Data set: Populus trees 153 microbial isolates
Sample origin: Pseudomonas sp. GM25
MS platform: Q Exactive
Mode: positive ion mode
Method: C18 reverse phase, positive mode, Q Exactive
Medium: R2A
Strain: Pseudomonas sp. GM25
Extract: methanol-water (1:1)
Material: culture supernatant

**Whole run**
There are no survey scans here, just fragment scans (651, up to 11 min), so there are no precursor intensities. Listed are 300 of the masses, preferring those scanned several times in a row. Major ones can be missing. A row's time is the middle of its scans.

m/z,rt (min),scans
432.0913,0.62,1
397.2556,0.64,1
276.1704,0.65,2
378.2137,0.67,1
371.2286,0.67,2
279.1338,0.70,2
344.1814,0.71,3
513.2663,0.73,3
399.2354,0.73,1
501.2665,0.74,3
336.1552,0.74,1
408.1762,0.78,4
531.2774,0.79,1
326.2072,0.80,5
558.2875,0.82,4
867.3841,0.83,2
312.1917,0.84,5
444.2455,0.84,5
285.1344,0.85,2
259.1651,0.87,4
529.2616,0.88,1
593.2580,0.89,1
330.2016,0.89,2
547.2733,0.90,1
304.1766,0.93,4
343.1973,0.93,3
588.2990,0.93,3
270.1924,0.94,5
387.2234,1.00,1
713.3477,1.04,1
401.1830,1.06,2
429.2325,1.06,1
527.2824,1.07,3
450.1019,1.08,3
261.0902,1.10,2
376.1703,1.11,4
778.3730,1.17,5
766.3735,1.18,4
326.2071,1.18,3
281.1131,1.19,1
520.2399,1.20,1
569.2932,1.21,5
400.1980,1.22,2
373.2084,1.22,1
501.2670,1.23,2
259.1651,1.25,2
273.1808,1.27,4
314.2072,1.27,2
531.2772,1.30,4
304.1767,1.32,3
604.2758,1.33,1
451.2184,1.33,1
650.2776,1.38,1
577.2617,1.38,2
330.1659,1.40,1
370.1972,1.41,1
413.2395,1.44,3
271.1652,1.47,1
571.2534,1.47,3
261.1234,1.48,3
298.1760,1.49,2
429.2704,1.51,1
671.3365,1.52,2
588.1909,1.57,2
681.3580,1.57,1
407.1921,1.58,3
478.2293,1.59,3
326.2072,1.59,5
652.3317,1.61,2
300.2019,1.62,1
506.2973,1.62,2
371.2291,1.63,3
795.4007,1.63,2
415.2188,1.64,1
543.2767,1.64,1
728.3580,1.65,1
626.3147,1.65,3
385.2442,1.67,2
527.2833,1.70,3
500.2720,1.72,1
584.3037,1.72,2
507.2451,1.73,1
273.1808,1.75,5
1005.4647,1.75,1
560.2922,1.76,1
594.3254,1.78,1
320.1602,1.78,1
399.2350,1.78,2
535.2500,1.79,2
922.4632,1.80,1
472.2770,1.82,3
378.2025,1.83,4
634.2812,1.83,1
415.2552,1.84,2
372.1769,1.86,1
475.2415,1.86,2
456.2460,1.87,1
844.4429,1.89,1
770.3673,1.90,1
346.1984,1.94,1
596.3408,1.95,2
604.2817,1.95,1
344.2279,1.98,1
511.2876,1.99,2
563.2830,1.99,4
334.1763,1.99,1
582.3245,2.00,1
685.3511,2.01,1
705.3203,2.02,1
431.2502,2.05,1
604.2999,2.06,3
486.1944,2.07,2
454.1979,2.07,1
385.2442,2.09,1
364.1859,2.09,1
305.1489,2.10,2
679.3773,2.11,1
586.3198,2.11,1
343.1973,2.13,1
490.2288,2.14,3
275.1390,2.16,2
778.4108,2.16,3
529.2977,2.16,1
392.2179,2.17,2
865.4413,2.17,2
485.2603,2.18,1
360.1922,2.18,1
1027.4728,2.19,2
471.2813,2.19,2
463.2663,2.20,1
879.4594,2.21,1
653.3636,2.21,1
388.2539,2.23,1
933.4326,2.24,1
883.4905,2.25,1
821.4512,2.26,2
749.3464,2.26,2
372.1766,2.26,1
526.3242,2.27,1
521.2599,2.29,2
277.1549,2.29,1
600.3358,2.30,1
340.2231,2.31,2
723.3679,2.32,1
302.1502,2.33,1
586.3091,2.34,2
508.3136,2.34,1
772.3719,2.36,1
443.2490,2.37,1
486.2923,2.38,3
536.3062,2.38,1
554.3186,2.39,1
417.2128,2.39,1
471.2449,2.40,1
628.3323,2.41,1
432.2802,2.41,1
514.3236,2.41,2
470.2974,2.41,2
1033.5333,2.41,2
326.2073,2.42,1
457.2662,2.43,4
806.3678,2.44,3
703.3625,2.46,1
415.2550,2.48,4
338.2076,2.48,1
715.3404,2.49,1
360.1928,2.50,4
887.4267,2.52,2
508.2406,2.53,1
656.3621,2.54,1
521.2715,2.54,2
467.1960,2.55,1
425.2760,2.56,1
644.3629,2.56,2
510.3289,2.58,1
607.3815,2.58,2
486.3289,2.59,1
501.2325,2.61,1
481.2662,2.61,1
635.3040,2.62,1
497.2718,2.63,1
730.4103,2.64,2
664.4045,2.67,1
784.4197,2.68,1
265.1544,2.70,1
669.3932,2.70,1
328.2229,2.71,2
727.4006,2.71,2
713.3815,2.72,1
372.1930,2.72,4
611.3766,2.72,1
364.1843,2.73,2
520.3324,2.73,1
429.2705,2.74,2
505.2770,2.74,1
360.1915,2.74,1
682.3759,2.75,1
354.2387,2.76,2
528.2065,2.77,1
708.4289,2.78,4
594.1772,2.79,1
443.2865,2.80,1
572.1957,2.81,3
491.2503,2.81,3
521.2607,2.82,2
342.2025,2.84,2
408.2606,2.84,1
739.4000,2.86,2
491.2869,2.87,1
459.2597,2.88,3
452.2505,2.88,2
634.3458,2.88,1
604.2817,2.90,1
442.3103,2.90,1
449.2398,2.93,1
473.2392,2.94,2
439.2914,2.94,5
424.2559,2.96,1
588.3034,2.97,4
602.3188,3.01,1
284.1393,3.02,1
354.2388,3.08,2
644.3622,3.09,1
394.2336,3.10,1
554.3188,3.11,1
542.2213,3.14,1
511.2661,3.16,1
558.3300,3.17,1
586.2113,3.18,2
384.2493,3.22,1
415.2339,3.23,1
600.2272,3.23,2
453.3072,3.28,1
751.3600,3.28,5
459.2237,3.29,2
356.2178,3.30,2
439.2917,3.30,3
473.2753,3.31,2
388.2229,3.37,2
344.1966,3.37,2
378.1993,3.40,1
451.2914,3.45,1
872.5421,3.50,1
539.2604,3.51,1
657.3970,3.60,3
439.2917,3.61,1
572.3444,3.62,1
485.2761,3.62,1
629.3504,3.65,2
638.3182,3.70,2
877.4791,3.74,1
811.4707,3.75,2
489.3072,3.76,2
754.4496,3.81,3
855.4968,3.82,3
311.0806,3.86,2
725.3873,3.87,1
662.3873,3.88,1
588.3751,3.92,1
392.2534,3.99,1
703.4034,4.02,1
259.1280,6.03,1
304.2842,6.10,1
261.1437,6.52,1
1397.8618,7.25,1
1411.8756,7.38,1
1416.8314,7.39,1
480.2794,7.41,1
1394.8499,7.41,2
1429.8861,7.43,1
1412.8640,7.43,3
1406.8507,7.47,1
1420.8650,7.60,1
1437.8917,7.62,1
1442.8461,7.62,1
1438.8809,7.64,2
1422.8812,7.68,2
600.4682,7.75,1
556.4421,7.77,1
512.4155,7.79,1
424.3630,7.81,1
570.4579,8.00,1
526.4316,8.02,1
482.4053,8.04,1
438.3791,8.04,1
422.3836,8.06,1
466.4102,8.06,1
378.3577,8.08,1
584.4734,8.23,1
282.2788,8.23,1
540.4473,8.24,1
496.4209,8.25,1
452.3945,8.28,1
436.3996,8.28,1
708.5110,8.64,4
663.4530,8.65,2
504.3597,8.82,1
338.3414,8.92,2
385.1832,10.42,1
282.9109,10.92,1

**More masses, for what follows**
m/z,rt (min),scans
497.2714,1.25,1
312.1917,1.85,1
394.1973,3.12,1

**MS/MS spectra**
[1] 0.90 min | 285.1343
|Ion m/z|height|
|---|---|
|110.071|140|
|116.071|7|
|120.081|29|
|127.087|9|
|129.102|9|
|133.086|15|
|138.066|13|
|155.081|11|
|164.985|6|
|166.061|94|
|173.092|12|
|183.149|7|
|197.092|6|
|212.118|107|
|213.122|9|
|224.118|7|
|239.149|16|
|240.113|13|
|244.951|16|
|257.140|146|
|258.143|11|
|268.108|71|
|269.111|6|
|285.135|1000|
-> [M+H]+ of C15H16N4O2; a weak lead is CYCLO(-HIS-PHE), O=C1NC(Cc2cnc[nH]2)C(=O)NC1Cc1ccccc1 or something close to it. Confidence 0.65. Likely class: Carboxylic acids and derivatives.
Assigned peaks:
  285.135 precursor
  268.108 C15H14N3O2+ (NH3 lost)
  257.140 C14H17N4O+ (CO lost)
  240.113 C14H14N3O+ (CH3NO lost)
  224.118 C14H14N3+ (CH3NO2 lost)
  212.118 C13H14N3+ (C2H3NO2 lost)
  166.061 C7H8N3O2+
  155.081 C7H11N2O2+
  138.066 C6H8N3O+
  127.087 C6H11N2O+
  120.081 C8H10N+
  116.071 C5H10NO2+
  110.071 C5H8N3+

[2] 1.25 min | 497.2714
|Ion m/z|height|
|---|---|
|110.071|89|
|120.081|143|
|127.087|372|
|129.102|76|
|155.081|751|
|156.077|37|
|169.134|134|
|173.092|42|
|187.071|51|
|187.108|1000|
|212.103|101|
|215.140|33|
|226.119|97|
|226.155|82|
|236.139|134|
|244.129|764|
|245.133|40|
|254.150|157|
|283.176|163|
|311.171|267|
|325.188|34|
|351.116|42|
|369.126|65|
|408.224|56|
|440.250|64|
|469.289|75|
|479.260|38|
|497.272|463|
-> Likely CC(NC(=O)C1CCCN1C(=O)CNC(=O)C(NC(=O)C1CCCN1C(=O)CN)C(C)C)C(=O)O or a close isomer (C22H36N6O7, [M+H]+). Confidence 0.74. Likely class: Polypeptides.
Assigned peaks:
  497.272 precursor
  440.250 C20H34N5O6+ (C2H3NO lost)
  408.224 C19H30N5O5+ (C3H7NO2 lost)
  311.171 C14H23N4O4+
  254.150 C12H20N3O3+
  244.129 C10H18N3O4+
  236.139 C12H18N3O2+
  226.155 C11H20N3O2+
  226.119 C10H16N3O3+
  212.103 C9H14N3O3+
  187.108 C8H15N2O3+
  187.071 C7H11N2O4+
  173.092 C7H13N2O3+
  169.134 C9H17N2O+
  155.081 C7H11N2O2+
  127.087 C6H11N2O+
  120.081 C8H10N+
  110.071 C5H8N3+

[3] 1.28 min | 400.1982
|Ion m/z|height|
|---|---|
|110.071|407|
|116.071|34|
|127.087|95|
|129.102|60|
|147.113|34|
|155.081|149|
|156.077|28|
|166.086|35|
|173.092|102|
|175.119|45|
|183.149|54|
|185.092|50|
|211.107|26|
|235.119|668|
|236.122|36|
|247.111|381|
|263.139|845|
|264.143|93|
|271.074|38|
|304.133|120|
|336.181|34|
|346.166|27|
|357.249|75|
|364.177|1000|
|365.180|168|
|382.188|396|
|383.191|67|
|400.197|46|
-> [M+H]+ of C20H25N5O4; a weak lead is NC(Cc1cnc[nH]1)C(=O)N1CCCC1C(=O)NC(Cc1ccccc1)C(=O)O or something close to it. Confidence 0.61. Likely class: Polypeptides.
Assigned peaks:
  400.197 precursor
  382.188 C20H24N5O3+ (H2O lost)
  364.177 C20H22N5O2+ (2 H2O lost)
  304.133 C18H16N4O+•
  263.139 C14H19N2O3+
  235.119 C11H15N4O2+
  185.092 C8H13N2O3+
  183.149 C10H19N2O+
  175.119 C6H15N4O2+
  173.092 C7H13N2O3+
  155.081 C7H11N2O2+
  127.087 C6H11N2O+
  110.071 C5H8N3+

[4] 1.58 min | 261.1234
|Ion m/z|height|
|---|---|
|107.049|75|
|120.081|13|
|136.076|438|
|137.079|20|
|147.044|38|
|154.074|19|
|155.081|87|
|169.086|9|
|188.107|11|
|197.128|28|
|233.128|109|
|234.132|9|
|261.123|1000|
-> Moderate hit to cyclo(tyrosyl-prolyl), O=C1C(Cc2ccc(O)cc2)N=C(O)C2CCCN12; C14H16N2O3 as [M+H]+. The formula is firmer than the structure. Compound class: Carboxylic acids and derivatives.
Assigned peaks:
  261.123 precursor
  233.128 C13H17N2O2+ (CO lost)
  188.107 C12H14NO+ (C2H3NO2 lost)
  155.081 C7H11N2O2+
  147.044 C9H7O2+
  136.076 C8H10NO+
  107.049 C7H7O+

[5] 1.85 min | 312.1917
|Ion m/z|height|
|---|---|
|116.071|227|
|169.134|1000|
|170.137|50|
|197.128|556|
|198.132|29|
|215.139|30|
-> [M+H]+ of C15H25N3O4; a weak lead is Pro-Val-Pro, CC(C)C(NC(=O)C1CCCN1)C(=O)N1CCCC1C(=O)O or something close to it. Confidence 0.52. Likely class: Carboxylic acids and derivatives.
Ranked candidates for C15H25N3O4 [M+H]+:
  30% Pro-Val-Pro, CC(C)C(NC(=O)C1CCCN1)C(=O)N1CCCC1C(=O)O
  11% Val-pro-pro, CC(C)C(N)C(=O)N1CCCC1C(=O)N1CCCC1C(=O)O
  59% none of these
Assigned peaks:
  197.128 C10H17N2O2+
  169.134 C9H17N2O+
  116.071 C5H10NO2+

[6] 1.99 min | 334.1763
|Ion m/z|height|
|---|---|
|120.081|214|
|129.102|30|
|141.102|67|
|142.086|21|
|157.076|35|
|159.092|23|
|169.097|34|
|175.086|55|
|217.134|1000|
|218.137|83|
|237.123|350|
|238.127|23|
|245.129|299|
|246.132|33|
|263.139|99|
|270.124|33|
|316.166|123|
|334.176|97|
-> [M+H]+ of C17H23N3O4; a weak lead is Pro-Phe-Ala, CC(NC(=O)C(Cc1ccccc1)NC(=O)C1CCCN1)C(=O)O or something close to it. Confidence 0.52. Likely class: Polypeptides.
Ranked candidates for C17H23N3O4 [M+H]+:
  38% Pro-Phe-Ala, CC(NC(=O)C(Cc1ccccc1)NC(=O)C1CCCN1)C(=O)O
  62% none of these
Assigned peaks:
  334.176 precursor
  316.166 C17H22N3O3+ (H2O lost)
  263.139 C14H19N2O3+ (C3H5NO lost)
  245.129 C14H17N2O2+ (C3H7NO2 lost)
  237.123 C12H17N2O3+ (C5H7NO lost)
  217.134 C13H17N2O+
  175.086 C10H11N2O+
  141.102 C7H13N2O+
  120.081 C8H10N+

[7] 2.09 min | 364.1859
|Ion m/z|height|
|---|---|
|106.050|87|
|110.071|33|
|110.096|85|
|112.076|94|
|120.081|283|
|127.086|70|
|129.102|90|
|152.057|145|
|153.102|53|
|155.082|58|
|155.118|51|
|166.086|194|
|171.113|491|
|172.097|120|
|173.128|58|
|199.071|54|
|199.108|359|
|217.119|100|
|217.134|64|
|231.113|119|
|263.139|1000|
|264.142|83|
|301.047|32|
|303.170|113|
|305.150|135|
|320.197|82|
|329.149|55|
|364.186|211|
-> Likely Thr-Pro-Phe, CC(O)C(N)C(=O)N1CCCC1C(=O)NC(Cc1ccccc1)C(=O)O or a close isomer (C18H25N3O5, [M+H]+). Confidence 0.72. Likely class: Polypeptides.
Assigned peaks:
  364.186 precursor
  329.149 C18H21N2O4+ (H2O + NH3 lost)
  320.197 C17H26N3O3+ (CO2 lost)
  305.150 C16H21N2O4+ (C2H5NO lost)
  303.170 C17H23N2O3+ (CH3NO2 lost)
  263.139 C14H19N2O3+
  231.113 C13H15N2O2+
  217.134 C13H17N2O+
  217.119 C9H17N2O4+
  199.108 C9H15N2O3+
  199.071 C8H11N2O4+
  173.128 C8H17N2O2+
  172.097 C8H14NO3+
  171.113 C8H15N2O2+
  166.086 C9H12NO2+
  155.118 C8H15N2O+
  155.082 C7H11N2O2+
  153.102 C8H13N2O+
  127.086 C6H11N2O+
  120.081 C8H10N+
  112.076 C6H10NO+
  110.096 C7H12N+
  106.050 C3H8NO3+

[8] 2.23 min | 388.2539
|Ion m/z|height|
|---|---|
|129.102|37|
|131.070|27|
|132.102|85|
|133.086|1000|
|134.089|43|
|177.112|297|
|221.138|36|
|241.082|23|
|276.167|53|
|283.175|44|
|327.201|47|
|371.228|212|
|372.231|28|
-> [M+NH4]+ of C16H34O9: Octaethylene glycol, OCCOCCOCCOCCOCCOCCOCCOCCO. Confidence 0.90. Likely class: Organooxygen compounds.
Ranked candidates for C16H34O9 [M+NH4]+:
  90% Octaethylene glycol, OCCOCCOCCOCCOCCOCCOCCOCCO
  10% none of these
Assigned peaks:
  371.228 C16H35O9+ (NH3 lost)
  327.201 C14H31O8+ (piece *OCCOCCOCCOCCOCCOCCOCCO)
  283.175 C12H27O7+ (piece *OCCOCCOCCOCCOCCOCCO)
  177.112 C8H17O4+ (piece *CCOCCOCCOCCO)
  133.086 C6H13O3+ (piece *CCOCCOCCO)

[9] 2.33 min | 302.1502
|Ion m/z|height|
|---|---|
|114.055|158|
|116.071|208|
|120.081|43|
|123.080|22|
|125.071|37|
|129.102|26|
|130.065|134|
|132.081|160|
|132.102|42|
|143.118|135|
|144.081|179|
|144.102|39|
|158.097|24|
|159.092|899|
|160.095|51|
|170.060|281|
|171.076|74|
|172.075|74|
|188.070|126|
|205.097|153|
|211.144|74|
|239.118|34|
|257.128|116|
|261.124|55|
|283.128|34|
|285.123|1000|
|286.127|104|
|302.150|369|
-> C16H19N3O3, [M+H]+: trp-pro or an isomer (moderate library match). NC(Cc1c[nH]c2ccccc12)C(=O)N1CCCC1C(=O)O. Belongs to Organic acids and derivatives > Carboxylic acids and derivatives.
Assigned peaks:
  302.150 precursor
  285.123 C16H17N2O3+ (NH3 lost)
  257.128 C15H17N2O2+ (CH3NO lost)
  170.060 C11H8NO+
  159.092 C10H11N2+
  144.081 C10H10N+
  132.081 C9H10N+

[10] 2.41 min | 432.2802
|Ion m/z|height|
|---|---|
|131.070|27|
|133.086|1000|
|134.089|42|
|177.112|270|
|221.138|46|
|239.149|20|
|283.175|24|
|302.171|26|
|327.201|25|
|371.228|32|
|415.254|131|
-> [M+NH4]+ of C18H38O10: Nonaethylene glycol, OCCOCCOCCOCCOCCOCCOCCOCCOCCO. Confidence 0.92. Likely class: Organooxygen compounds.
Ranked candidates for C18H38O10 [M+NH4]+:
  92% Nonaethylene glycol, OCCOCCOCCOCCOCCOCCOCCOCCOCCO
  8% none of these
Assigned peaks:
  415.254 C18H39O10+ (NH3 lost)
  221.138 C10H21O5+ (piece *CCOCCOCCOCCOCCO)
  177.112 C8H17O4+ (piece *CCOCCOCCOCCO)
  133.086 C6H13O3+ (piece *CCOCCOCCO)

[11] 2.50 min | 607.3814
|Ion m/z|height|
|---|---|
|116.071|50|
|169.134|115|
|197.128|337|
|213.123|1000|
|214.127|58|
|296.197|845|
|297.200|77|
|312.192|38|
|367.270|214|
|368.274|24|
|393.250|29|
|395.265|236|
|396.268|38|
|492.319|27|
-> [M+H]+ of C30H50N6O7; a weak lead is CC(C)C(NC(=O)C1CCCN1)C(=O)NC(C(=O)NC(C(=O)N1CCCC1C(=O)N1CCCC1C(=O)O)C(C)C)C(C)C or something close to it. Confidence 0.65. Likely class: Polypeptides.
Assigned peaks:
  395.265 C20H35N4O4+
  296.197 C15H26N3O3+
  213.123 C10H17N2O3+
  197.128 C10H17N2O2+
  169.134 C9H17N2O+
  116.071 C5H10NO2+

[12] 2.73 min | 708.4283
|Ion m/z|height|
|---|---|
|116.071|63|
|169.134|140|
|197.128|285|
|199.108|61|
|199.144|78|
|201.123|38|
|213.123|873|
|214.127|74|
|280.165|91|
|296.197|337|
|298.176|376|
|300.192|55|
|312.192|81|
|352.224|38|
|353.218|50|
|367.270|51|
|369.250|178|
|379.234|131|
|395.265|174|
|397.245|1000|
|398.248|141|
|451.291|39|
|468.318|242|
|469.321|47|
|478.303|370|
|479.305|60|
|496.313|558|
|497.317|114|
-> Likely CC(C)C(NC(=O)C(NC(=O)C1CCCN1C(=O)C(N)C(C)O)C(C)C)C(=O)NC(C(=O)N1CCCC1C(=O)N1CCCC1C(=O)O)C(C)C or a close isomer (C34H57N7O9, [M+H]+). Confidence 0.80. Likely class: Polypeptides.
Assigned peaks:
  496.313 C24H42N5O6+
  312.192 C15H26N3O4+
  300.192 C14H26N3O4+
  298.176 C14H24N3O4+
  296.197 C15H26N3O3+
  280.165 C14H22N3O3+
  213.123 C10H17N2O3+
  199.144 C10H19N2O2+
  199.108 C9H15N2O3+
  197.128 C10H17N2O2+
  169.134 C9H17N2O+
  116.071 C5H10NO2+

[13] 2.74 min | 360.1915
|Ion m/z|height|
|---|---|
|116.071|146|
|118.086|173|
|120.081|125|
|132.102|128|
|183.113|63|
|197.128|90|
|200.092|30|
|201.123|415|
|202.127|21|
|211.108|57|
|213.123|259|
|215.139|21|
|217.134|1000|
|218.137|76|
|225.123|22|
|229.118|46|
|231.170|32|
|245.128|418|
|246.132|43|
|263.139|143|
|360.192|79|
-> [M+H]+ of C19H25N3O4; a weak lead is Pro-Phe-Pro, O=C(NC(Cc1ccccc1)C(=O)N1CCCC1C(=O)O)C1CCCN1 or something close to it. Confidence 0.51. Likely class: Polypeptides.
Ranked candidates for C19H25N3O4 [M+H]+:
  28% Pro-Phe-Pro, O=C(NC(Cc1ccccc1)C(=O)N1CCCC1C(=O)O)C1CCCN1
  22% Phe-Pro-Pro, NC(Cc1ccccc1)C(=O)N1CCCC1C(=O)N1CCCC1C(=O)O
  50% none of these
Assigned peaks:
  360.192 precursor
  263.139 C14H19N2O3+ (C5H7NO lost)
  245.128 C14H17N2O2+
  229.118 C10H17N2O4+
  217.134 C13H17N2O+
  213.123 C10H17N2O3+
  211.108 C10H15N2O3+
  201.123 C9H17N2O3+
  197.128 C10H17N2O2+
  183.113 C9H15N2O2+
  132.102 C6H14NO2+
  120.081 C8H10N+
  118.086 C5H12NO2+
  116.071 C5H10NO2+

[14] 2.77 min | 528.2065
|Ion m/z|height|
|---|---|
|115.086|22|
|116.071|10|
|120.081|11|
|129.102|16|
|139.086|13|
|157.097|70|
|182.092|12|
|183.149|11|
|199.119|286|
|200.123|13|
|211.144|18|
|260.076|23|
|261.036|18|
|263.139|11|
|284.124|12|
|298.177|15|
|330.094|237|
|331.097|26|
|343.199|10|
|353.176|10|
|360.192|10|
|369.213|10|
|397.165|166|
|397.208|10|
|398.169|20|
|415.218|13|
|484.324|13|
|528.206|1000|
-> [M+H]+ of C21H33N7O5S2; a weak lead is Pseudotetratide A, CSCCC(NC(=O)c1csc(C2CCCN2C(=O)C(CCCNC(=N)N)NC(C)=O)n1)C(=O)O or something close to it. Confidence 0.52. Likely class: Carboxylic acids and derivatives.
Ranked candidates for C21H33N7O5S2 [M+H]+:
  37% Pseudotetratide A, CSCCC(NC(=O)c1csc(C2CCCN2C(=O)C(CCCNC(=N)N)NC(C)=O)n1)C(=O)O
  63% none of these
Assigned peaks:
  528.206 precursor
  397.165 C16H25N6O4S+
  330.094 C13H20N3O3S2+
  298.177 C14H24N3O4+
  260.076 C7H14N7S2+
  211.144 C11H19N2O2+
  199.119 C8H15N4O2+
  182.092 C8H12N3O2+
  157.097 C7H13N2O2+
  139.086 C7H11N2O+
  115.086 C5H11N2O+

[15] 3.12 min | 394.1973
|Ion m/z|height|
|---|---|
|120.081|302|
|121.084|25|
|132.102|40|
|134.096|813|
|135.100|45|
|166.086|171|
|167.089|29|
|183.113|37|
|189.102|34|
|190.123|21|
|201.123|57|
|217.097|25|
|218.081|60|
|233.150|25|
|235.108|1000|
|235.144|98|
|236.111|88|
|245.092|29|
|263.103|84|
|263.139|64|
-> [M+H]+ of C19H27N3O6; a weak lead is Leu-Asp-Phe, CC(C)CC(N)C(=O)NC(CC(=O)O)C(=O)NC(Cc1ccccc1)C(=O)O or something close to it. Confidence 0.51.
Assigned peaks:
  263.139 C14H19N2O3+
  263.103 C13H15N2O4+
  235.144 C13H19N2O2+
  235.108 C12H15N2O3+
  218.081 C12H12NO3+
  201.123 C9H17N2O3+
  166.086 C9H12NO2+
  134.096 C9H12N+
  132.102 C6H14NO2+
  120.081 C8H10N+

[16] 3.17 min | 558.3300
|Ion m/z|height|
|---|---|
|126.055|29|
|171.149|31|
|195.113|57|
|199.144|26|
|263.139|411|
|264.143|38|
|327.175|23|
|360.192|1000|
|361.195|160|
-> Likely CC(C)C(N)C(=O)NC(C(=O)N1CCCC1C(=O)N1CCCC1C(=O)NC(Cc1ccccc1)C(=O)O)C(C)C or a close isomer (C29H43N5O6, [M+H]+). Confidence 0.78. Likely class: Polypeptides.
Assigned peaks:
  360.192 C19H26N3O4+
  263.139 C14H19N2O3+
  195.113 C10H15N2O2+

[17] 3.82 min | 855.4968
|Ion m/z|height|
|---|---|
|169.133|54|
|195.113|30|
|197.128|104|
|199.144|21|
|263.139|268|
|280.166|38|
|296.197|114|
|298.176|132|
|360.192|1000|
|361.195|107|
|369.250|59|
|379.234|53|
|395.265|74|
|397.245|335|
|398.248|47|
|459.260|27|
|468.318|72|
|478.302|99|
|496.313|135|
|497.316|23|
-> [M+H]+ of C43H66N8O10; a weak lead is CC(C)C(NC(=O)C(NC(=O)C1CCCN1C(=O)C(N)C(C)O)C(C)C)C(=O)NC(C(=O)N1CCCC1C(=O)N1CCCC1C(=O)NC(Cc1ccccc1)C(=O)O)C(C)C or something close to it. Confidence 0.63. Likely class: Polypeptides.
Assigned peaks:
  360.192 C19H26N3O4+
  298.176 C14H24N3O4+
  296.197 C15H26N3O3+
  263.139 C14H19N2O3+
  197.128 C10H17N2O2+
  169.133 C9H17N2O+

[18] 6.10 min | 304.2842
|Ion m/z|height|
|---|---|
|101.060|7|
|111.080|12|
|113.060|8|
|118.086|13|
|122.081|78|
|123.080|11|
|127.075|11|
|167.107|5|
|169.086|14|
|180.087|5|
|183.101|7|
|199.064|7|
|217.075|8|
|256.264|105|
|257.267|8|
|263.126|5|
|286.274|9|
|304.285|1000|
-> [M+H]+ of C17H37NO3; a weak lead is N,N-bis(2-hydroxyethyl)tridecan-1-amine oxide, CCCCCCCCCCCCC[N+]([O-])(CCO)CCO or something close to it. Confidence 0.64. Likely class: Organonitrogen compounds.
Assigned peaks:
  304.285 precursor
  286.274 C17H36NO2+ (H2O lost)
  256.264 C16H34NO+ (CH4O2 lost)
  127.075 C7H11O2+
  123.080 C8H11O+
  122.081 C4H12NO3+
  118.086 C5H12NO2+
  113.060 C6H9O2+
  111.080 C7H11O+
  101.060 C5H9O2+

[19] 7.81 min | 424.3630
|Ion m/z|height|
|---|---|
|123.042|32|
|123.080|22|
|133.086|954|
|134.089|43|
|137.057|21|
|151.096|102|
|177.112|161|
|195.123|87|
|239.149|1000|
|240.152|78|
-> Likely Laureth-5, CCCCCCCCCCCCOCCOCCOCCOCCOCCO or a close isomer (C22H46O6, [M+NH4]+). Confidence 0.79. Likely class: Organooxygen compounds.
Ranked candidates for C22H46O6 [M+NH4]+:
  44% Laureth-5, CCCCCCCCCCCCOCCOCCOCCOCCOCCO
  17% CCCCCCCCCCC(C)OCCOCCOCCOCCOCCO
  4% CCCCCCCCCC(CC)OCCOCCOCCOCCOCCO
  3% CCCCCCCC(CCCC)OCCOCCOCCOCCOCCO
  32% none of these
Assigned peaks:
  239.149 C10H23O6+
  195.123 C8H19O5+
  151.096 C6H15O4+

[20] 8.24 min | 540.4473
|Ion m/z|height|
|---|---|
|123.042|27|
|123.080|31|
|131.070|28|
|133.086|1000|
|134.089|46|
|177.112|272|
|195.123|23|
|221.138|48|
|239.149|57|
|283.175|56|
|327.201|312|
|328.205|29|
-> [M+NH4]+ of C28H58O8; a weak lead is CCCCCCCCCCCCCCOCCOCCOCCOCCOCCOCCOCCO or something close to it. Confidence 0.51. Likely class: Organooxygen compounds.
Assigned peaks:
  327.201 C14H31O8+
  283.175 C12H27O7+
  239.149 C10H23O6+

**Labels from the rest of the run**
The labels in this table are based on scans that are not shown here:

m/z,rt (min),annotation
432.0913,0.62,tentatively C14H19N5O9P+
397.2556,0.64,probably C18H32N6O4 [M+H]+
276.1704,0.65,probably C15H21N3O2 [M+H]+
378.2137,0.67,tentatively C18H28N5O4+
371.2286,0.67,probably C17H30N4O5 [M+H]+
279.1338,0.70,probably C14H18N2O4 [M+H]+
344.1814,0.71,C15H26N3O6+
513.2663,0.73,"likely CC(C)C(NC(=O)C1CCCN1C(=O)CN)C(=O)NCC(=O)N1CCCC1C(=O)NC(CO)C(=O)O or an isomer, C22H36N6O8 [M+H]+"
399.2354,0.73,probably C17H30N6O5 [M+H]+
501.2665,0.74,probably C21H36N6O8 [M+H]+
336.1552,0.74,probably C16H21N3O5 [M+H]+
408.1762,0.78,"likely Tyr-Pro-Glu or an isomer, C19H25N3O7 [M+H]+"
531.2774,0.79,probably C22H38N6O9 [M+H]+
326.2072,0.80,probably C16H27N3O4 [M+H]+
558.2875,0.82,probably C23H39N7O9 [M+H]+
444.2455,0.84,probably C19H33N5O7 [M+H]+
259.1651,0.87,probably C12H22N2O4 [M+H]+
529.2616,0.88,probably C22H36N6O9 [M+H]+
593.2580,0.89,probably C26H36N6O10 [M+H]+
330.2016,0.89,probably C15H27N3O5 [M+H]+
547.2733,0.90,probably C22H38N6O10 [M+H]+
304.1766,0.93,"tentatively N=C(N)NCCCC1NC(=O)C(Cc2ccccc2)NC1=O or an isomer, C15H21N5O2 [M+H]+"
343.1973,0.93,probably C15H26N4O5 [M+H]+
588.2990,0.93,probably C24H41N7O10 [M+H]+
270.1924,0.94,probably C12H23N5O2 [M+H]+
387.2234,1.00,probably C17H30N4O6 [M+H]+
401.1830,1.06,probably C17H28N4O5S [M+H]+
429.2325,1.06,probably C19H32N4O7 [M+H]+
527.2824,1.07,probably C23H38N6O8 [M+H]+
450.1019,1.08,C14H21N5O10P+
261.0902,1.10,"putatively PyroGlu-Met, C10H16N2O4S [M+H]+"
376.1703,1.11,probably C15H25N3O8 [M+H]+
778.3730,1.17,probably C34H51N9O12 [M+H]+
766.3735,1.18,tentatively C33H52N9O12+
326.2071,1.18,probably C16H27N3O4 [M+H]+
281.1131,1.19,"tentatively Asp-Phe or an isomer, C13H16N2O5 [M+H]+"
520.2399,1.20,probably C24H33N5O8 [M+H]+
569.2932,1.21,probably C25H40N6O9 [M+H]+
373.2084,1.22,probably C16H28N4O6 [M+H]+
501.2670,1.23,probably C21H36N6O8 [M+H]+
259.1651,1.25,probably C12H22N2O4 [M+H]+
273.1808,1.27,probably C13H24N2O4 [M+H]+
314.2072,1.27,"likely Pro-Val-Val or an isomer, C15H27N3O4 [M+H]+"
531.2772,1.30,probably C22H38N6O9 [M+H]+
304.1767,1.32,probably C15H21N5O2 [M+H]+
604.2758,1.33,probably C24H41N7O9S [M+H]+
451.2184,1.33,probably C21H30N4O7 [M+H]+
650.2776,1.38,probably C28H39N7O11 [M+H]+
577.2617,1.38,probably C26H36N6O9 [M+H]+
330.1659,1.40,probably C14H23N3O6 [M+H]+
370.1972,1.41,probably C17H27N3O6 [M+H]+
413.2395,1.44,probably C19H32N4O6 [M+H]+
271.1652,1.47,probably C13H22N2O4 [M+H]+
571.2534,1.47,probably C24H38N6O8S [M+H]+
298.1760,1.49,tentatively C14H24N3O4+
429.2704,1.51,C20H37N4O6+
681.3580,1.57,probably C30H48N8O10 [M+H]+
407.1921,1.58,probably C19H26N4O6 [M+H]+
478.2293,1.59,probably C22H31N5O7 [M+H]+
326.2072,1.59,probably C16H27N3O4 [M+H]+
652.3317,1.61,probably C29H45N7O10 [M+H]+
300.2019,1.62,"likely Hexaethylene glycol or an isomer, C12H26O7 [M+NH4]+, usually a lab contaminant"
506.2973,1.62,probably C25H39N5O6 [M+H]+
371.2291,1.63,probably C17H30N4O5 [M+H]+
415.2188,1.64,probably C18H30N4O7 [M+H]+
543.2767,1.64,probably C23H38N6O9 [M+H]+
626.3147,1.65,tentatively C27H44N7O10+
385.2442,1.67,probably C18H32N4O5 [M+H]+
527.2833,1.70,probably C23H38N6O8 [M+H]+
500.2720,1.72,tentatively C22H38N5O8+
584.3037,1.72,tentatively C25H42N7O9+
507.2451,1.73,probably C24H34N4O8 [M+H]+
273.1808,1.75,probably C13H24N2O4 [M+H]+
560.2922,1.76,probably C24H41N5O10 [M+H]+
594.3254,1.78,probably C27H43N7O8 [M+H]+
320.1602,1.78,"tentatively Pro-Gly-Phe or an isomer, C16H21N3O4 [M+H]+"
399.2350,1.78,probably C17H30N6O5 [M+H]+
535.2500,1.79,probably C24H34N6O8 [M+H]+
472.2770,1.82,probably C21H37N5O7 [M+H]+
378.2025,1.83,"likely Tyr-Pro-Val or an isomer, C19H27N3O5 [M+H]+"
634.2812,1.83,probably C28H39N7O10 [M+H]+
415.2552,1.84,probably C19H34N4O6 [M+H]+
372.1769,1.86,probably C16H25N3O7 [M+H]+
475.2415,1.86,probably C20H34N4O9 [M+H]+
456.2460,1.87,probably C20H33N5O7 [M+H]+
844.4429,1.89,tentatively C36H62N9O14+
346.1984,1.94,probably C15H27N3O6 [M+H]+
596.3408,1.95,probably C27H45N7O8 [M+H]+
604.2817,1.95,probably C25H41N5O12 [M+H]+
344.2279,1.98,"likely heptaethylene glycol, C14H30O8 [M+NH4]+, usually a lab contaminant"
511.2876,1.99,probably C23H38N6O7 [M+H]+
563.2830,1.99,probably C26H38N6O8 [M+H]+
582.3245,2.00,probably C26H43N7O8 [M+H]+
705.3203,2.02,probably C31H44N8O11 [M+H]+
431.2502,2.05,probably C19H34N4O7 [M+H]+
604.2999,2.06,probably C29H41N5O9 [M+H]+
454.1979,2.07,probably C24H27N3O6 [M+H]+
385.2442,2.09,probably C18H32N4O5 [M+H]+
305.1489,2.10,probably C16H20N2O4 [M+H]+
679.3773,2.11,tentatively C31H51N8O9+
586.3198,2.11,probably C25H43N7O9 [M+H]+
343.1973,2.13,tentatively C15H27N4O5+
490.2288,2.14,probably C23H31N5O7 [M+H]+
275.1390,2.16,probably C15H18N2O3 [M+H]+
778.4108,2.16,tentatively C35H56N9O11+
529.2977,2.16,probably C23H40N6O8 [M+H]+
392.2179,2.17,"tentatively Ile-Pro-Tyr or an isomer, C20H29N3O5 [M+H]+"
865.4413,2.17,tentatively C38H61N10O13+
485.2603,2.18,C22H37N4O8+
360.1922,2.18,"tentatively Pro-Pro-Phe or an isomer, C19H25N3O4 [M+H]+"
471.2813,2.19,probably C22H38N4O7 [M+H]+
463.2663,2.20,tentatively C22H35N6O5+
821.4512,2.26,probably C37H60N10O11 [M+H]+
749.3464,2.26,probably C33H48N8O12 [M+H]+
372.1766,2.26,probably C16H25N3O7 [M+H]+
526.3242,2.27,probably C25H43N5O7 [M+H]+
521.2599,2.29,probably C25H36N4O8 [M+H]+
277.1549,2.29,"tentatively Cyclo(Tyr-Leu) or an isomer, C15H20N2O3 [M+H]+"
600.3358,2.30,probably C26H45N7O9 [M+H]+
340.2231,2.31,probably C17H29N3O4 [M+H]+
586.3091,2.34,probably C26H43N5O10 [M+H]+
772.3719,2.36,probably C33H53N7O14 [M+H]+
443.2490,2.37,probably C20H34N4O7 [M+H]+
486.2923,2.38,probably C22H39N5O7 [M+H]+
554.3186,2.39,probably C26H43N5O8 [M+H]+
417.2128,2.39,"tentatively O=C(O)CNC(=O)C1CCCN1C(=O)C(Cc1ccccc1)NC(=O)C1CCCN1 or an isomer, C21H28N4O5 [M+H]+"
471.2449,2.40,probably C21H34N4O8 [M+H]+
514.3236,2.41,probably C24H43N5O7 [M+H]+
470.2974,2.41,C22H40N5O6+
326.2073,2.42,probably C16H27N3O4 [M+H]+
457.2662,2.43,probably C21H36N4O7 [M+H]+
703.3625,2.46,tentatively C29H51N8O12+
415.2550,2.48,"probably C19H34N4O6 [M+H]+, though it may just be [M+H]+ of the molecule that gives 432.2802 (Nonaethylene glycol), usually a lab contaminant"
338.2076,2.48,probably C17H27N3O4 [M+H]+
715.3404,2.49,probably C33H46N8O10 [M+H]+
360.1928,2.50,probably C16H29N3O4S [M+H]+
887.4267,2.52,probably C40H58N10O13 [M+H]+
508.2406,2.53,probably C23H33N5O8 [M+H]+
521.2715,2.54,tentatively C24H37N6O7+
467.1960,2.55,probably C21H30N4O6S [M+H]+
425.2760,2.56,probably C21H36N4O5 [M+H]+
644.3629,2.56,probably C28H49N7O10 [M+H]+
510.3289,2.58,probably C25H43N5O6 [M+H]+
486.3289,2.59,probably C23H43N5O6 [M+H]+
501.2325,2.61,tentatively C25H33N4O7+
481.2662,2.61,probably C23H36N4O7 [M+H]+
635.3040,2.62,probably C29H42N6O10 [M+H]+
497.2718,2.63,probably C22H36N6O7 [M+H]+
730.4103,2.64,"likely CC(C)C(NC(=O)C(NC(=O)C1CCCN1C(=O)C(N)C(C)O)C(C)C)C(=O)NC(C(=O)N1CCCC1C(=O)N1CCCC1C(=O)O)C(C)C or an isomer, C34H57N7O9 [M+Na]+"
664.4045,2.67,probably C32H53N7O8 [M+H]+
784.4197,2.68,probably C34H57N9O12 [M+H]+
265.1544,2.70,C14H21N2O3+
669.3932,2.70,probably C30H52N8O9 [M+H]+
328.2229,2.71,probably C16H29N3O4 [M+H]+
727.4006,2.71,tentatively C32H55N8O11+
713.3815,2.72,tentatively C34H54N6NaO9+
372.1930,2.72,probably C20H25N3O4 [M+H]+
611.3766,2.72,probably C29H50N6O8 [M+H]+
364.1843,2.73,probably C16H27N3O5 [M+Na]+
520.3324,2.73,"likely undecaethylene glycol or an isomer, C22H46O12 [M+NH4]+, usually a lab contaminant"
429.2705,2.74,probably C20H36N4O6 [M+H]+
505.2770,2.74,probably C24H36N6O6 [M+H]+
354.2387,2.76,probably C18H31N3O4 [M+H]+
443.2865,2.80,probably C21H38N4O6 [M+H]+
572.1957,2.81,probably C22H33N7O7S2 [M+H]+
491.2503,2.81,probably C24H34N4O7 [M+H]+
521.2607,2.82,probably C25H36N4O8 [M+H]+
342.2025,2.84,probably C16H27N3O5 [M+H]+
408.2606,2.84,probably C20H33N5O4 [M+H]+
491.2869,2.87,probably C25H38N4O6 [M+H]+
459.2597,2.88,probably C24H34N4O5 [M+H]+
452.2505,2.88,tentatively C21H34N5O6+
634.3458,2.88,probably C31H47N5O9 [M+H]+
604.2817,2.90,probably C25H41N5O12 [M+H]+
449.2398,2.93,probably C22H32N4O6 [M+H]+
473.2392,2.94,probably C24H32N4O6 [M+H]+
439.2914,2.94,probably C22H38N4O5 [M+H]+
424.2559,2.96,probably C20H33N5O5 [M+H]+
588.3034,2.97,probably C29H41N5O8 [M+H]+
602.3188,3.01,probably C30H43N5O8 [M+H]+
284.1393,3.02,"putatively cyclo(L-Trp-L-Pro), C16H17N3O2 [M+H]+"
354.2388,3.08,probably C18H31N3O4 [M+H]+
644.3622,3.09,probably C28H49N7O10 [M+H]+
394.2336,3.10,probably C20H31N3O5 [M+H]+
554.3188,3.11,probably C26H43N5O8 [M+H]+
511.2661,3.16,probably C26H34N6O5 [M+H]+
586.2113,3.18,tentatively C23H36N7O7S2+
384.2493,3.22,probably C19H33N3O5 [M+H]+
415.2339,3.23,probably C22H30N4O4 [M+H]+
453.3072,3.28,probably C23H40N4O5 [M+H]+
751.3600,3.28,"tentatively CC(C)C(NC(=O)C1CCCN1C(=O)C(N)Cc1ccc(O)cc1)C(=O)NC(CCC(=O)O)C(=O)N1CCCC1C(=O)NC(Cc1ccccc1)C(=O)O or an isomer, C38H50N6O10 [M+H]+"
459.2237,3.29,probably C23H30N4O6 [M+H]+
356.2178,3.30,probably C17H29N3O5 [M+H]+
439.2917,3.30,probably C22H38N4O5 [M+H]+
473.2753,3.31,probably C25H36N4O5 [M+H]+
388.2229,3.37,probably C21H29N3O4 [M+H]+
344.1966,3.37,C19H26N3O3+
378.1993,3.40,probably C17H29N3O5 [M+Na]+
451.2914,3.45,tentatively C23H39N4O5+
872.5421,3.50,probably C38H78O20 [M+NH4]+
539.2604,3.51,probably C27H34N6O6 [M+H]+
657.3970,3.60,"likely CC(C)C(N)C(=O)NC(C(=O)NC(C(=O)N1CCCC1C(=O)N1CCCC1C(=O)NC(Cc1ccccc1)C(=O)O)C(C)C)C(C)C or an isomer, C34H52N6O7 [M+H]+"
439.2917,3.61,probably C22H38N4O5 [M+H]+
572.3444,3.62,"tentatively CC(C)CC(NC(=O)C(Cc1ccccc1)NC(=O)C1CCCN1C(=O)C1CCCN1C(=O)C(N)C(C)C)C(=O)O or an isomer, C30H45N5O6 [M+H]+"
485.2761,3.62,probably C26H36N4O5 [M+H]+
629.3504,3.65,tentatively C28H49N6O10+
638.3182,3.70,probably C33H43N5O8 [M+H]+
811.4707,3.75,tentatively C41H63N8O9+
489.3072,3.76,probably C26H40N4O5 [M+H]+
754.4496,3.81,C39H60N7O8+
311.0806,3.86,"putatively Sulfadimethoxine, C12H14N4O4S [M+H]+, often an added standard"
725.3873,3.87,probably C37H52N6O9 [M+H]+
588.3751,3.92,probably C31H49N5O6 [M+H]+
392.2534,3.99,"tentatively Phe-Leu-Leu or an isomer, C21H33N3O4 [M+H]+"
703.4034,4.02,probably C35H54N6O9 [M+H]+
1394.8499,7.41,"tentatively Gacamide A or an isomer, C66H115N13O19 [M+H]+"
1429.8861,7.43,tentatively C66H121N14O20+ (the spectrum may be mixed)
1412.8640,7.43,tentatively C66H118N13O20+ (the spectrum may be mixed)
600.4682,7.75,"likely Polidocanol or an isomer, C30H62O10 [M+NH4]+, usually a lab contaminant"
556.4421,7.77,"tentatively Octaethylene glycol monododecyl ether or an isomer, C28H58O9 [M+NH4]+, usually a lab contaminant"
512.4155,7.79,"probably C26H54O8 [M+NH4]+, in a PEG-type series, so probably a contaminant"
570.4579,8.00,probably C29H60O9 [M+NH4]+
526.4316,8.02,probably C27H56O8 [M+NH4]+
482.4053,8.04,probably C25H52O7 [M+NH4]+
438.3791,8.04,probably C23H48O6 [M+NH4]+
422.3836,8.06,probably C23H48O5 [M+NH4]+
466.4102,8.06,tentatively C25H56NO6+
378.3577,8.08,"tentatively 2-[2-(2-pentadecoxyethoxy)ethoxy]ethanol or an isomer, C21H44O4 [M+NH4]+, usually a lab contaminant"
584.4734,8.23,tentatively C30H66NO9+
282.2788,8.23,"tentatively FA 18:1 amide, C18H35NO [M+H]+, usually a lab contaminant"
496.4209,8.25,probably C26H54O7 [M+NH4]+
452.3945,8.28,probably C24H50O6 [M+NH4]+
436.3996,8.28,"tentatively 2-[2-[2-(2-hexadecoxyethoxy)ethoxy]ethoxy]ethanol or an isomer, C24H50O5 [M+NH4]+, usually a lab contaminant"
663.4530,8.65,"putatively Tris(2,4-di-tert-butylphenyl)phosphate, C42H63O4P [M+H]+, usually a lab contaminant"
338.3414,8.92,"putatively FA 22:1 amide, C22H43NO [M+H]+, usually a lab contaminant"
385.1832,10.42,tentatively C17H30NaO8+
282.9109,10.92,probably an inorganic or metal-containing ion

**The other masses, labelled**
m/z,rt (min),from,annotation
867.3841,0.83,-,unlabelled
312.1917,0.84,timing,probably [M+H-H2O]+ of the molecule that gives 330.2016 (C15H27N3O5)
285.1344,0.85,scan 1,"tentatively CYCLO(-HIS-PHE) or an isomer, C15H16N4O2 [M+H]+"
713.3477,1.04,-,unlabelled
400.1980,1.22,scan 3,"tentatively NC(Cc1cnc[nH]1)C(=O)N1CCCC1C(=O)NC(Cc1ccccc1)C(=O)O or an isomer, C20H25N5O4 [M+H]+"
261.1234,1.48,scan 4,"tentatively cyclo(tyrosyl-prolyl) or an isomer, C14H16N2O3 [M+H]+"
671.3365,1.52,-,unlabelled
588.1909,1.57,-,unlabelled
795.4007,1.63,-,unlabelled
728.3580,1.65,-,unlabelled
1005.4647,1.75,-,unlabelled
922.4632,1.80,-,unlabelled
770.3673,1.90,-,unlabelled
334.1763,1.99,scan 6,"tentatively Pro-Phe-Ala or an isomer, C17H23N3O4 [M+H]+"
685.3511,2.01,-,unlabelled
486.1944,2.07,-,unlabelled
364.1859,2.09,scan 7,"likely Thr-Pro-Phe or an isomer, C18H25N3O5 [M+H]+"
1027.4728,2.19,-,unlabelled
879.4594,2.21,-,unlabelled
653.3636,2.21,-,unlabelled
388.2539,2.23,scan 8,"Octaethylene glycol, C16H34O9 [M+NH4]+, usually a lab contaminant"
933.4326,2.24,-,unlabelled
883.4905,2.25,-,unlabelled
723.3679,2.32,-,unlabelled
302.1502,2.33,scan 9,"tentatively trp-pro or an isomer, C16H19N3O3 [M+H]+"
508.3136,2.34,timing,probably [M+H-H2O]+ of the molecule that gives 526.3242 (C25H43N5O7)
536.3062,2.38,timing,probably [M+Na]+ of the molecule that gives 514.3236 (C24H43N5O7)
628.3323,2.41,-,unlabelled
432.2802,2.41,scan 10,"Nonaethylene glycol, C18H38O10 [M+NH4]+, usually a lab contaminant"
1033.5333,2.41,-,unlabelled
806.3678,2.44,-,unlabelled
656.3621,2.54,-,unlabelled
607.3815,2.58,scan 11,"tentatively CC(C)C(NC(=O)C1CCCN1)C(=O)NC(C(=O)NC(C(=O)N1CCCC1C(=O)N1CCCC1C(=O)O)C(C)C)C(C)C or an isomer, C30H50N6O7 [M+H]+"
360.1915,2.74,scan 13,"tentatively Pro-Phe-Pro or an isomer, C19H25N3O4 [M+H]+"
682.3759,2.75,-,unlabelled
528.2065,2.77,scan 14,"tentatively Pseudotetratide A or an isomer, C21H33N7O5S2 [M+H]+"
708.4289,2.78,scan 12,"likely CC(C)C(NC(=O)C(NC(=O)C1CCCN1C(=O)C(N)C(C)O)C(C)C)C(=O)NC(C(=O)N1CCCC1C(=O)N1CCCC1C(=O)O)C(C)C or an isomer, C34H57N7O9 [M+H]+"
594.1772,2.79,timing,probably [M+Na]+ of the molecule that gives 572.1957 (C22H33N7O7S2)
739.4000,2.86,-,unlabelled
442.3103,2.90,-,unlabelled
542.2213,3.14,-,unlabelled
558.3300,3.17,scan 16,"likely CC(C)C(N)C(=O)NC(C(=O)N1CCCC1C(=O)N1CCCC1C(=O)NC(Cc1ccccc1)C(=O)O)C(C)C or an isomer, C29H43N5O6 [M+H]+"
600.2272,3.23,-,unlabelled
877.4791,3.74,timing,probably [M+Na]+ of the molecule that gives 855.4968 (C43H66N8O10)
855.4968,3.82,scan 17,"tentatively CC(C)C(NC(=O)C(NC(=O)C1CCCN1C(=O)C(N)C(C)O)C(C)C)C(=O)NC(C(=O)N1CCCC1C(=O)N1CCCC1C(=O)NC(Cc1ccccc1)C(=O)O)C(C)C or an isomer, C43H66N8O10 [M+H]+"
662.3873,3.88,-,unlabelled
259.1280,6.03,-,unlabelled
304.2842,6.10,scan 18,"tentatively N,N-bis(2-hydroxyethyl)tridecan-1-amine oxide or an isomer, C17H37NO3 [M+H]+, usually a lab contaminant"
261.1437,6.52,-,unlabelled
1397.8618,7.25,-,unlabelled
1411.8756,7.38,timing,probably [M+NH4]+ of the molecule that gives 1394.8499 (tentatively Gacamide A or an isomer)
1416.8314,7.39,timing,probably [M+Na]+ of the molecule that gives 1394.8499 (tentatively Gacamide A or an isomer)
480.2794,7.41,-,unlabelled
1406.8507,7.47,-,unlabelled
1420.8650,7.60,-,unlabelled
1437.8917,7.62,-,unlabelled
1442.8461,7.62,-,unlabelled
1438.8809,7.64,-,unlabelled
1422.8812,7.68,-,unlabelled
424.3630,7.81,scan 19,"likely Laureth-5 or an isomer, C22H46O6 [M+NH4]+, usually a lab contaminant"
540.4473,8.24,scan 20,"tentatively CCCCCCCCCCCCCCOCCOCCOCCOCCOCCOCCOCCO or an isomer, C28H58O8 [M+NH4]+, usually a lab contaminant"
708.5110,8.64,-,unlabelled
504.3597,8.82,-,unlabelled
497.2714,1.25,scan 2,"likely CC(NC(=O)C1CCCN1C(=O)CNC(=O)C(NC(=O)C1CCCN1C(=O)CN)C(C)C)C(=O)O or an isomer, C22H36N6O7 [M+H]+"
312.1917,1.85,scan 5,"tentatively Pro-Val-Pro or an isomer, C15H25N3O4 [M+H]+"
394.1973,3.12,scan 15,"tentatively Leu-Asp-Phe or an isomer, C19H27N3O6 [M+H]+"

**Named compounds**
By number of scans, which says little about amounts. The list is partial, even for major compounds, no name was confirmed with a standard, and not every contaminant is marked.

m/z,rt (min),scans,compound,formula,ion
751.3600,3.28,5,tentatively CC(C)C(NC(=O)C1CCCN1C(=O)C(N)Cc1ccc(O)cc1)C(=O)NC(CCC(=O)O)C(=O)N1CCCC1C(=O)NC(Cc1ccccc1)C(=O)O or an isomer,C38H50N6O10,[M+H]+
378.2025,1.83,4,likely Tyr-Pro-Val or an isomer,C19H27N3O5,[M+H]+
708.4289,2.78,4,likely CC(C)C(NC(=O)C(NC(=O)C1CCCN1C(=O)C(N)C(C)O)C(C)C)C(=O)NC(C(=O)N1CCCC1C(=O)N1CCCC1C(=O)O)C(C)C or an isomer,C34H57N7O9,[M+H]+
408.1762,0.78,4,likely Tyr-Pro-Glu or an isomer,C19H25N3O7,[M+H]+
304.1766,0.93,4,tentatively N=C(N)NCCCC1NC(=O)C(Cc2ccccc2)NC1=O or an isomer,C15H21N5O2,[M+H]+
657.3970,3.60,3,likely CC(C)C(N)C(=O)NC(C(=O)NC(C(=O)N1CCCC1C(=O)N1CCCC1C(=O)NC(Cc1ccccc1)C(=O)O)C(C)C)C(C)C or an isomer,C34H52N6O7,[M+H]+
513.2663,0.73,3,likely CC(C)C(NC(=O)C1CCCN1C(=O)CN)C(=O)NCC(=O)N1CCCC1C(=O)NC(CO)C(=O)O or an isomer,C22H36N6O8,[M+H]+
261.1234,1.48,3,tentatively cyclo(tyrosyl-prolyl) or an isomer,C14H16N2O3,[M+H]+
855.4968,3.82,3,tentatively CC(C)C(NC(=O)C(NC(=O)C1CCCN1C(=O)C(N)C(C)O)C(C)C)C(=O)NC(C(=O)N1CCCC1C(=O)N1CCCC1C(=O)NC(Cc1ccccc1)C(=O)O)C(C)C or an isomer,C43H66N8O10,[M+H]+
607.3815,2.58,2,tentatively CC(C)C(NC(=O)C1CCCN1)C(=O)NC(C(=O)NC(C(=O)N1CCCC1C(=O)N1CCCC1C(=O)O)C(C)C)C(C)C or an isomer,C30H50N6O7,[M+H]+
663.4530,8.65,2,"putatively Tris(2,4-di-tert-butylphenyl)phosphate, usually a lab contaminant",C42H63O4P,[M+H]+
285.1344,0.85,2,tentatively CYCLO(-HIS-PHE) or an isomer,C15H16N4O2,[M+H]+
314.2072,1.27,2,likely Pro-Val-Val or an isomer,C15H27N3O4,[M+H]+
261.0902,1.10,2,putatively PyroGlu-Met,C10H16N2O4S,[M+H]+
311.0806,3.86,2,"putatively Sulfadimethoxine, often an added standard",C12H14N4O4S,[M+H]+
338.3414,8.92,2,"putatively FA 22:1 amide, usually a lab contaminant",C22H43NO,[M+H]+
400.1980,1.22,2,tentatively NC(Cc1cnc[nH]1)C(=O)N1CCCC1C(=O)NC(Cc1ccccc1)C(=O)O or an isomer,C20H25N5O4,[M+H]+
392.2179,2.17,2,tentatively Ile-Pro-Tyr or an isomer,C20H29N3O5,[M+H]+
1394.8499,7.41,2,tentatively Gacamide A or an isomer,C66H115N13O19,[M+H]+
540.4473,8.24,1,"tentatively CCCCCCCCCCCCCCOCCOCCOCCOCCOCCOCCOCCO or an isomer, usually a lab contaminant",C28H58O8,[M+NH4]+
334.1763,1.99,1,tentatively Pro-Phe-Ala or an isomer,C17H23N3O4,[M+H]+
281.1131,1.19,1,tentatively Asp-Phe or an isomer,C13H16N2O5,[M+H]+
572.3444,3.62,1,tentatively CC(C)CC(NC(=O)C(Cc1ccccc1)NC(=O)C1CCCN1C(=O)C1CCCN1C(=O)C(N)C(C)C)C(=O)O or an isomer,C30H45N5O6,[M+H]+
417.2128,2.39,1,tentatively O=C(O)CNC(=O)C1CCCN1C(=O)C(Cc1ccccc1)NC(=O)C1CCCN1 or an isomer,C21H28N4O5,[M+H]+
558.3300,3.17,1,likely CC(C)C(N)C(=O)NC(C(=O)N1CCCC1C(=O)N1CCCC1C(=O)NC(Cc1ccccc1)C(=O)O)C(C)C or an isomer,C29H43N5O6,[M+H]+
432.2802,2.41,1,"Nonaethylene glycol, usually a lab contaminant",C18H38O10,[M+NH4]+
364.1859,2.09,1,likely Thr-Pro-Phe or an isomer,C18H25N3O5,[M+H]+
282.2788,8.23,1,"tentatively FA 18:1 amide, usually a lab contaminant",C18H35NO,[M+H]+
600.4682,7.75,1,"likely Polidocanol or an isomer, usually a lab contaminant",C30H62O10,[M+NH4]+
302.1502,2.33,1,tentatively trp-pro or an isomer,C16H19N3O3,[M+H]+
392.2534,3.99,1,tentatively Phe-Leu-Leu or an isomer,C21H33N3O4,[M+H]+
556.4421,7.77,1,"tentatively Octaethylene glycol monododecyl ether or an isomer, usually a lab contaminant",C28H58O9,[M+NH4]+
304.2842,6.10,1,"tentatively N,N-bis(2-hydroxyethyl)tridecan-1-amine oxide or an isomer, usually a lab contaminant",C17H37NO3,[M+H]+
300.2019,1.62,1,"likely Hexaethylene glycol or an isomer, usually a lab contaminant",C12H26O7,[M+NH4]+
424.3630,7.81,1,"likely Laureth-5 or an isomer, usually a lab contaminant",C22H46O6,[M+NH4]+
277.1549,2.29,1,tentatively Cyclo(Tyr-Leu) or an isomer,C15H20N2O3,[M+H]+
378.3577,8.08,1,"tentatively 2-[2-(2-pentadecoxyethoxy)ethoxy]ethanol or an isomer, usually a lab contaminant",C21H44O4,[M+NH4]+
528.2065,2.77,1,tentatively Pseudotetratide A or an isomer,C21H33N7O5S2,[M+H]+
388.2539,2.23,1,"Octaethylene glycol, usually a lab contaminant",C16H34O9,[M+NH4]+
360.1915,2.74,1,tentatively Pro-Phe-Pro or an isomer,C19H25N3O4,[M+H]+
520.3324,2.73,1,"likely undecaethylene glycol or an isomer, usually a lab contaminant",C22H46O12,[M+NH4]+
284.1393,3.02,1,putatively cyclo(L-Trp-L-Pro),C16H17N3O2,[M+H]+
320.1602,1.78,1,tentatively Pro-Gly-Phe or an isomer,C16H21N3O4,[M+H]+
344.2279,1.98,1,"likely heptaethylene glycol, usually a lab contaminant",C14H30O8,[M+NH4]+
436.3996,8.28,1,"tentatively 2-[2-[2-(2-hexadecoxyethoxy)ethoxy]ethoxy]ethanol or an isomer, usually a lab contaminant",C24H50O5,[M+NH4]+
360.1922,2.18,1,tentatively Pro-Pro-Phe or an isomer,C19H25N3O4,[M+H]+
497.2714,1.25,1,likely CC(NC(=O)C1CCCN1C(=O)CNC(=O)C(NC(=O)C1CCCN1C(=O)CN)C(C)C)C(=O)O or an isomer,C22H36N6O7,[M+H]+
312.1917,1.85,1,tentatively Pro-Val-Pro or an isomer,C15H25N3O4,[M+H]+
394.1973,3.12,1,tentatively Leu-Asp-Phe or an isomer,C19H27N3O6,[M+H]+